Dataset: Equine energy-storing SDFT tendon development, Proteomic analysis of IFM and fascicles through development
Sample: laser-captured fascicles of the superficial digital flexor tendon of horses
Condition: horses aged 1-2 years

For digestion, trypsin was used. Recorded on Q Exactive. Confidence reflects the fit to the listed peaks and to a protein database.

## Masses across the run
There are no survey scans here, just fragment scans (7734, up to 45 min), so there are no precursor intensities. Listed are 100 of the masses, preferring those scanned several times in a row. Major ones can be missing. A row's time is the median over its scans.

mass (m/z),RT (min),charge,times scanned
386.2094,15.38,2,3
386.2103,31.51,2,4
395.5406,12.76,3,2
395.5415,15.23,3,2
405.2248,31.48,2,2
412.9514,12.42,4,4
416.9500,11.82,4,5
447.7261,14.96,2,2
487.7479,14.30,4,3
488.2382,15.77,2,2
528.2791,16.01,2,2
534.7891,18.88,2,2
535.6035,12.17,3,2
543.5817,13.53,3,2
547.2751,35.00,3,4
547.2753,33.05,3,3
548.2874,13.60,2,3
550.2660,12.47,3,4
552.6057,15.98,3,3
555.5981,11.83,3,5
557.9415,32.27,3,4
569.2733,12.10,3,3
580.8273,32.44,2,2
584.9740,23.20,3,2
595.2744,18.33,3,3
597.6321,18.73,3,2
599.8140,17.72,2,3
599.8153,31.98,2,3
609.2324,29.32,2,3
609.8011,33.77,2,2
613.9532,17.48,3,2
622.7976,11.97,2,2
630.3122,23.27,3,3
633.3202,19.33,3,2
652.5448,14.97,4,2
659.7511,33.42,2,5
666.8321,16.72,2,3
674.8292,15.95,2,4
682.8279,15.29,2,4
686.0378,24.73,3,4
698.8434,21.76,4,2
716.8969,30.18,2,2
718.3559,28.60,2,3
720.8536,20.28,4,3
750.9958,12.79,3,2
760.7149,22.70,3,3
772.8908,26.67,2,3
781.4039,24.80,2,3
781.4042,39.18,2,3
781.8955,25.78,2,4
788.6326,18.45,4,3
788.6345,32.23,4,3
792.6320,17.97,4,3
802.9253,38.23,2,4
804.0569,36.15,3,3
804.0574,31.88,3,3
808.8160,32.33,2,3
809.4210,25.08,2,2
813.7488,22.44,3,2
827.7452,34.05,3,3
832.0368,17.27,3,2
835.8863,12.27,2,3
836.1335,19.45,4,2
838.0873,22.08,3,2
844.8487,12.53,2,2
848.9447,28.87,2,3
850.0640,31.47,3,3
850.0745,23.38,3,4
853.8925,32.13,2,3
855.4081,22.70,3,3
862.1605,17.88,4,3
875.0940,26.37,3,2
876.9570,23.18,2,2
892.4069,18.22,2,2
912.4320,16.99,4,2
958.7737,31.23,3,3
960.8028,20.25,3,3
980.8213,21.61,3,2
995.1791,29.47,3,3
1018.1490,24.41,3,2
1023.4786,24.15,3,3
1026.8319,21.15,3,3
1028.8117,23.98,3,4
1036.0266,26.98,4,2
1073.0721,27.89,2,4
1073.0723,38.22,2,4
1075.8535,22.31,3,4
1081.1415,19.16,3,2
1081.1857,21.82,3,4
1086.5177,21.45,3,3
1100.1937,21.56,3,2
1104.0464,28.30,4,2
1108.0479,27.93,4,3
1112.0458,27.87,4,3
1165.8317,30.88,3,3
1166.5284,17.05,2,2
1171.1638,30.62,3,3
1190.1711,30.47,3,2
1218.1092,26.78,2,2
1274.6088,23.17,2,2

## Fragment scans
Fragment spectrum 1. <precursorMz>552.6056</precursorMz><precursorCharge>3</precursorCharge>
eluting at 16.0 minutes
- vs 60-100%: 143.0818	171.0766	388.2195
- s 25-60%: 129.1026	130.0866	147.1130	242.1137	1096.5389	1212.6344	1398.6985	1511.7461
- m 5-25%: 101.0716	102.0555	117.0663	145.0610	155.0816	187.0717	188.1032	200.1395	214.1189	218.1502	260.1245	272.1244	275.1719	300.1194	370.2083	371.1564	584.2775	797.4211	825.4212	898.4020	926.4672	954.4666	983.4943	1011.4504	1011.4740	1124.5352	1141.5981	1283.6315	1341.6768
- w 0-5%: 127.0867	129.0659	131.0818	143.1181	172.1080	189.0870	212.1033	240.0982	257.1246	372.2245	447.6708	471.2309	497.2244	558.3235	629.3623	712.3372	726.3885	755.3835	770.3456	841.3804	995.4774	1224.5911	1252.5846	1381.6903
First choice: GSP[+15.9949]GEAGRP[+15.9949]GEAGLP[+15.9949]GAK
Confidence in the match: 75%
Could also be: another sequence or form (confidence 25%)
From: Collagen type I alpha 1 chain (COL1A1, A0A9L0RB71), if the peptide is right
Ions assigned: 147.1130 is y1, 218.1502 is y2, 275.1719 is y3, 388.2195 is y4, 558.3235 is y6, 629.3623 is y7, 1141.5981 is y12, 1212.6344 is y13, 1341.6768 is y14, 1398.6985 is y15, 1511.7461 is y16, 145.0610 is b2, 841.3804 is b9, 898.4020 is b10, 129.1026 is y1-H2O, 130.0866 is y1-NH3, 200.1395 is y2-H2O, 370.2083 is y4-H2O, 797.4211 is y9-H2O, 240.0982 is b3-H2O, 117.0663 is a2, 101.0716 is internal-AG-CO, 129.0659 is internal-AG, 143.0818 is internal-P[+15.9949]G-CO, 171.0766 is internal-P[+15.9949]G, 187.0717 is internal-GE, 242.1137 is internal-P[+15.9949]GA, 300.1194 is internal-P[+15.9949]GE, 371.1564 is internal-P[+15.9949]GEA, 584.2775 is internal-P[+15.9949]GEAGR, 102.0555 is E immonium

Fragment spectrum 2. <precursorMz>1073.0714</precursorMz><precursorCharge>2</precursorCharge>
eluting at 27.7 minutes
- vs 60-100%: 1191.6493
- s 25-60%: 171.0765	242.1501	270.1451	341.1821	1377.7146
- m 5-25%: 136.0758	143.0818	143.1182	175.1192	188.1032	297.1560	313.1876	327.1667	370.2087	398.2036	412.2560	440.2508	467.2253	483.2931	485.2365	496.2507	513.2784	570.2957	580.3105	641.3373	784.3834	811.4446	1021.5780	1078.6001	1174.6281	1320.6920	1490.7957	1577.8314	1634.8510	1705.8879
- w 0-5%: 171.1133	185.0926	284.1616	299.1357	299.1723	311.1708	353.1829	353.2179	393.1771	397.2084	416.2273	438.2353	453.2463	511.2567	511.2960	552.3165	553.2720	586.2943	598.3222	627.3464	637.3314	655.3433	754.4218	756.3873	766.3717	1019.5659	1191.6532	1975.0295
First choice: GLP[+15.9949]GVAGSLGEP[+15.9949]GPLGIAGPP[+15.9949]GAR
Confidence in the match: 75%
Could also be: another sequence or form (confidence 25%)
From: Collagen type I alpha 2 chain (COL1A2, F6RTI8), if the peptide is right
Ions assigned: 175.1192 is y1, 416.2273 is y4, 513.2784 is y5, 570.2957 is y6, 641.3373 is y7, 754.4218 is y8, 811.4446 is y9, 1021.5780 is y11, 1078.6001 is y12, 1191.6493 is y13, 1320.6920 is y14, 1377.7146 is y15, 1490.7957 is y16, 1577.8314 is y17, 1634.8510 is y18, 1705.8879 is y19, 1975.0295 is y22, 171.1133 is b2, 284.1616 is b3, 341.1821 is b4, 440.2508 is b5, 655.3433 is b8, 496.2507 is y5-NH3, 553.2720 is y6-NH3, 1174.6281 is y13-NH3, 637.3314 is b8-H2O, 143.1182 is a2, 313.1876 is a4, 412.2560 is a5, 627.3464 is a8, 143.0818 is internal-P[+15.9949]G-CO, 171.0765 is internal-P[+15.9949]G, 242.1501 is internal-GIA, 270.1451 is internal-P[+15.9949]GV, 299.1723 is internal-GIAG, 398.2036 is internal-P[+15.9949]GVAG, 438.2353 is internal-P[+15.9949]GPLG, 485.2365 is internal-P[+15.9949]GVAGS

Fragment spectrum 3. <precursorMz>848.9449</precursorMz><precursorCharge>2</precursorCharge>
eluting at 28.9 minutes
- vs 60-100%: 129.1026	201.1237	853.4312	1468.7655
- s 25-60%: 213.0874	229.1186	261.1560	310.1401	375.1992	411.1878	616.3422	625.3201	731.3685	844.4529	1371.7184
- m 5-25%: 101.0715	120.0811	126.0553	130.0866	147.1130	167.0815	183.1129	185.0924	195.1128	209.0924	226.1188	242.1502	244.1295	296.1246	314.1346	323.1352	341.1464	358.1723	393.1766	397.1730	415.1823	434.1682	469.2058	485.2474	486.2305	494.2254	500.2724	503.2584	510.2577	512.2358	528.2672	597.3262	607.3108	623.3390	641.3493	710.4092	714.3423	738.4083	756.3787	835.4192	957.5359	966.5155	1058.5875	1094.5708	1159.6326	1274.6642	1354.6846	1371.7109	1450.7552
First choice: DLPPDTTLLDLQNNK
Confidence in the match: 99%
From: Decorin (DCN, O46542)
Ions assigned: 147.1130 is y1, 261.1560 is y2, 375.1992 is y3, 503.2584 is y4, 616.3422 is y5, 731.3685 is y6, 844.4529 is y7, 957.5359 is y8, 1058.5875 is y9, 1159.6326 is y10, 1274.6642 is y11, 1371.7109 is y12, 1468.7655 is y13, 229.1186 is b2, 853.4312 is b8, 966.5155 is b9, 129.1026 is y1-H2O, 130.0866 is y1-NH3, 244.1295 is y2-NH3, 358.1723 is y3-NH3, 485.2474 is y4-H2O, 486.2305 is y4-NH3, 714.3423 is y6-NH3, 1354.6846 is y12-NH3, 1450.7552 is y13-H2O, 835.4192 is b8-H2O, 201.1237 is a2, 185.0924 is internal-PD-CO, 195.1128 is internal-PP, 213.0874 is internal-PD, 242.1502 is internal-LQ, 296.1246 is internal-PDT-H2O, 310.1401 is internal-PPD, 314.1346 is internal-PDT, 411.1878 is internal-PPDT, 415.1823 is internal-PDTT, 512.2358 is internal-PPDTT, 528.2672 is internal-PDTTL, 625.3201 is internal-PPDTTL, 641.3493 is internal-PDTTLL, 101.0715 is Q immonium

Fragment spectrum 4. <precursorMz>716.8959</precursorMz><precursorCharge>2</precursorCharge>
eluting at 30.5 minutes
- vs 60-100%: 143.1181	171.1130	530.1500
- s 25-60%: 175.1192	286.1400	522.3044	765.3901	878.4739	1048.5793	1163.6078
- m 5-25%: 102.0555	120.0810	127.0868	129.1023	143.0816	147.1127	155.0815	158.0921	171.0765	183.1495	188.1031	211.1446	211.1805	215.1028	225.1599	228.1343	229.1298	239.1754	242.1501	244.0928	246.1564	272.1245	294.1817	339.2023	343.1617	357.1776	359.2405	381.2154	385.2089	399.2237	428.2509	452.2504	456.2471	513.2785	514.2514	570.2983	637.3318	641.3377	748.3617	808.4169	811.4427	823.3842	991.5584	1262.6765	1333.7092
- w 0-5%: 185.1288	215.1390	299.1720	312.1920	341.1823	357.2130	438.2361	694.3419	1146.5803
First choice: VAVN[+0.9840]GLLQDYLAR
Confidence in the match: 99%
From: Cartilage intermediate layer protein 2 (CILP2, F7CCP9)
Ions assigned: 175.1192 is y1, 246.1564 is y2, 359.2405 is y3, 522.3044 is y4, 637.3318 is y5, 765.3901 is y6, 878.4739 is y7, 991.5584 is y8, 1048.5793 is y9, 1163.6078 is y10, 1262.6765 is y11, 1333.7092 is y12, 171.1130 is b2, 385.2089 is b4, 158.0921 is y1-NH3, 229.1298 is y2-NH3, 748.3617 is y6-NH3, 1146.5803 is y10-NH3, 143.1181 is a2, 357.2130 is a4, 185.1288 is internal-LA, 215.1028 is internal-VN[+0.9840], 242.1501 is internal-LQ, 244.0928 is internal-QD, 272.1245 is internal-VN[+0.9840]G, 286.1400 is internal-AVN[+0.9840], 343.1617 is internal-AVN[+0.9840]G, 357.1776 is internal-LQD, 399.2237 is internal-N[+0.9840]GLL

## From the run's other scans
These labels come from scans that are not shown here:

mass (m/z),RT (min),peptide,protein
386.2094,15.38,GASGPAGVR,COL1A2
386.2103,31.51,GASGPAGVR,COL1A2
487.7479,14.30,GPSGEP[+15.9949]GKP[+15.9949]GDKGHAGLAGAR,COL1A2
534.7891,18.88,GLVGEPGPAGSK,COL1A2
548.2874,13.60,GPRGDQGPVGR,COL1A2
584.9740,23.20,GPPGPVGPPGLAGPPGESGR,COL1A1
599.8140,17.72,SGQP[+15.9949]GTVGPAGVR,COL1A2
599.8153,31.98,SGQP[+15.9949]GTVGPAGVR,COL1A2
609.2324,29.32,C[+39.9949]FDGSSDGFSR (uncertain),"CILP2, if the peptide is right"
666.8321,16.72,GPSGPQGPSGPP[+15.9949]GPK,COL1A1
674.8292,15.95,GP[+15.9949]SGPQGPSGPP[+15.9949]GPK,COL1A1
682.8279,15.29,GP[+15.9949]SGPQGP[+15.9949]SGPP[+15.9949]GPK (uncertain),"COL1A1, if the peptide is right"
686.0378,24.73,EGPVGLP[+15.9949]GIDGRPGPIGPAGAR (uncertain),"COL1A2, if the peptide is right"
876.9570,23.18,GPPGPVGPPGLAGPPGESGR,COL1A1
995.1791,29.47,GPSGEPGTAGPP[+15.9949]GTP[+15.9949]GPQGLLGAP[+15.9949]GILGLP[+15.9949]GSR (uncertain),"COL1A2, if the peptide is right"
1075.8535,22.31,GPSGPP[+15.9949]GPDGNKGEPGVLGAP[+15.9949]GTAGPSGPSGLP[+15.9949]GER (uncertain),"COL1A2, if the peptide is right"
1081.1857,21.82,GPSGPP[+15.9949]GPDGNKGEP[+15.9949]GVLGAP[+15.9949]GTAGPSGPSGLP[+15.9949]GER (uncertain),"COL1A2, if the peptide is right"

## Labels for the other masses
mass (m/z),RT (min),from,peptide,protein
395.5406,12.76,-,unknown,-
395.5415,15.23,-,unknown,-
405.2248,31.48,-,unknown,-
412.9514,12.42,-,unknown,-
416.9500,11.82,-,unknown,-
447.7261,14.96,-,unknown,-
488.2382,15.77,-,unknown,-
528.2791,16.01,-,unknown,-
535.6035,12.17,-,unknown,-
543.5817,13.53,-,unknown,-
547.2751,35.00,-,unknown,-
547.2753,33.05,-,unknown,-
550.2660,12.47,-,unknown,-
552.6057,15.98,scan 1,GSP[+15.9949]GEAGRP[+15.9949]GEAGLP[+15.9949]GAK (uncertain),"COL1A1, if the peptide is right"
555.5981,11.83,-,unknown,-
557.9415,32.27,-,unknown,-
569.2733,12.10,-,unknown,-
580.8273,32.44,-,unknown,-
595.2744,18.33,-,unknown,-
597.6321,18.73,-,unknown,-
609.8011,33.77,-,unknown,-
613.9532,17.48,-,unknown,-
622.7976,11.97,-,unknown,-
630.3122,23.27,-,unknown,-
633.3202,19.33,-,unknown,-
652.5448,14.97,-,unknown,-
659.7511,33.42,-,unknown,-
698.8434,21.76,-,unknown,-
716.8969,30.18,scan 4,VAVN[+0.9840]GLLQDYLAR,CILP2
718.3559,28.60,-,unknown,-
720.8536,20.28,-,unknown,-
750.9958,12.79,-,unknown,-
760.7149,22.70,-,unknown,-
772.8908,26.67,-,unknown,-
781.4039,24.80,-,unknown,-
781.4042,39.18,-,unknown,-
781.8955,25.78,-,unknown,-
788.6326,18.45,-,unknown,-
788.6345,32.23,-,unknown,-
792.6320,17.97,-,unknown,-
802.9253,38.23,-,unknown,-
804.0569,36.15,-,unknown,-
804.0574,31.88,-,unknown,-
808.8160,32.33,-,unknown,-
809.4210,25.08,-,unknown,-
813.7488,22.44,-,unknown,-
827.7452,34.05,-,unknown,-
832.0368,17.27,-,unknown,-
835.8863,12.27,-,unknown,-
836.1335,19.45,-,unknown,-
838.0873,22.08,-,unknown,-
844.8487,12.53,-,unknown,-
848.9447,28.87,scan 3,DLPPDTTLLDLQNNK,DCN
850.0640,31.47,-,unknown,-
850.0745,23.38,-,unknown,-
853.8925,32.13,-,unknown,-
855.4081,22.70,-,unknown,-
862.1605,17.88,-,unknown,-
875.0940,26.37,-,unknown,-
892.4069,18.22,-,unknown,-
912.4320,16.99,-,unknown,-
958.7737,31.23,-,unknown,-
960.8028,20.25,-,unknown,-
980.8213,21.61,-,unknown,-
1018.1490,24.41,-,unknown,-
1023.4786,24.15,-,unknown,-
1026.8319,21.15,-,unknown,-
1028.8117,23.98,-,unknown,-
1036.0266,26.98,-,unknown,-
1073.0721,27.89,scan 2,GLP[+15.9949]GVAGSLGEP[+15.9949]GPLGIAGPP[+15.9949]GAR (uncertain),"COL1A2, if the peptide is right"
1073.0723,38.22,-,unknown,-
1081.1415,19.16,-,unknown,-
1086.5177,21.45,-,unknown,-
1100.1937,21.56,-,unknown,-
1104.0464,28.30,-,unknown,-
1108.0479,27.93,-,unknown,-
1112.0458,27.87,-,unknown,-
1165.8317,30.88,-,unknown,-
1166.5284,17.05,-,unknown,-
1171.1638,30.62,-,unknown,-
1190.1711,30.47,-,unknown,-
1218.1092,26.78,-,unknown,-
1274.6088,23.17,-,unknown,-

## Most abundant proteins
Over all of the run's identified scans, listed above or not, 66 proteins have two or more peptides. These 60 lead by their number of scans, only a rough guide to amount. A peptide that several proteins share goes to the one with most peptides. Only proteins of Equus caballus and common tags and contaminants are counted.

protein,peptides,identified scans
"Collagen type I alpha 1 chain (COL1A1, A0A9L0RB71)",71,668
"Collagen type I alpha 2 chain (COL1A2, F6RTI8)",68,508
"Collagen alpha-3(VI) chain (COL6A3, A0A5F5PTP6)",70,90
"Collagen alpha-1(XII) chain (COL12A1, A0A3Q2HPX3)",70,87
"Collagen type III alpha 1 chain (COL3A1, A0A9L0T3T3)",27,49
"Vimentin (VIM, F7B5C4)",34,43
"Cartilage oligomeric matrix protein (COMP, F6U3D3)",22,37
"Albumin (ALB, P35747)",22,29
"Collagen alpha-1(VI) chain (COL6A1, A0A3Q2KM06)",19,29
"Cartilage intermediate layer protein 2 (CILP2, F7CCP9)",17,27
"Decorin (DCN, O46542)",15,25
"Collagen alpha-2(VI) chain (COL6A2, A0A9L0T114)",20,24
"Actin, cytoplasmic 1 (ACTB, P60708)",13,20
"Trypsin (P00761, Sus scrofa), a common contaminant",3,13
"Fibronectin (FN1, Q28377)",12,12
"Biglycan (BGN, O46403)",10,11
"Annexin (ANXA2, A0A9L0RJG1)",10,11
"Thrombospondin-4 (THBS4, F7E0P3)",7,10
"Fibromodulin (FMOD, A2Q126)",6,10
"Mimecan (OGN, F6PVJ6)",7,8
"Proline and arginine rich end leucine rich repeat protein (PRELP, A0A5F5PMQ1)",5,7
"Aggrecan core protein (ACAN, F7C3C6)",6,6
"Collagen type V alpha 2 chain (COL5A2, A0A9L0RVK7)",5,6
Galectin (A0A9L0RP68),4,6
"Collagen type V alpha 1 chain (COL5A1, A0A5F5PRZ7)",5,5
"Cartilage intermediate layer protein (CILP, F7C2J3)",5,5
"Tubulin alpha chain (TUBA1A, A0A3Q2GY21)",5,5
"Prelamin-A/C (LMNA, A0A9L0R6R8)",5,5
"Serotransferrin (TF, P27425)",4,5
Ig-like domain-containing protein (H9GZT5),4,5
"Lysyl oxidase homolog (LOX, A0A9L0SQ19)",4,5
"Annexin A1 (ANXA1, Q8HZM6)",4,4
"Keratin, type I cytoskeletal 9 (KRT9, P35527, Homo sapiens), a common contaminant",4,4
"Fibrillin-1 (FBN1, F7CKI7)",4,4
"Tenascin (TNC, A0A3Q2HD92)",4,4
"Inter-alpha-trypsin inhibitor heavy chain H1 (ITIH1, A0A9L0S1S1)",4,4
"Catalase (CAT, F7D854)",4,4
"Serpin family F member 1 (SERPINF1, A0A9L0TIY3)",4,4
"Caveolae associated protein 1 (CAVIN1, F7CS30)",4,4
"Basement membrane-specific heparan sulfate proteoglycan core protein (HSPG2, F7C0I7)",4,4
"Polyubiquitin-B (UBB, Q8MKD1)",3,3
"Keratin, type I cytoskeletal 10 (KRT10, P13645, Homo sapiens), a common contaminant",3,3
"Keratin, type II cytoskeletal 1 (KRT1, P04264, Homo sapiens), a common contaminant",3,3
"AHNAK nucleoprotein (AHNAK, A0A3Q2HJF2)",3,3
"Collagen type XI alpha 1 chain (COL11A1, A0A5F5PZG0)",3,3
"Procollagen C-endopeptidase enhancer (PCOLCE, F6WZ69)",3,3
"Protein AMBP (AMBP, A0A5F5PEG5)",3,3
"Annexin (ANXA5, A0A3Q2I5B6)",3,3
"Calmodulin 1 (CALM1, A0A3Q2HKL5)",3,3
"Superoxide dismutase [Cu-Zn] (SOD3, A0A9L0SUY6)",3,3
Histone H4 (A0A9L0RSJ9),3,3
"Heat shock protein family A (Hsp70) member 1B (HSPA1B, A0A9L0T578)",3,3
"Tubulin beta chain (TUBB, A0A3Q2HLJ4)",3,3
"Collagen type II alpha 1 chain (COL2A1, A0A5F5PIB7)",2,3
"Lumican (LUM, A0A9L0T021)",2,3
"Plectin (PLEC, A0A9L0RSR0)",2,2
"Cadherin-13 (CDH13, A0A9L0RCK4)",2,2
"Dihydropyrimidinase like 3 (DPYSL3, A0A9L0SCI0)",2,2
"ATP synthase subunit alpha (ATP5F1A, F6XUJ2)",2,2
"Milk fat globule EGF and factor V/VIII domain containing (MFGE8, F7B0S3)",2,2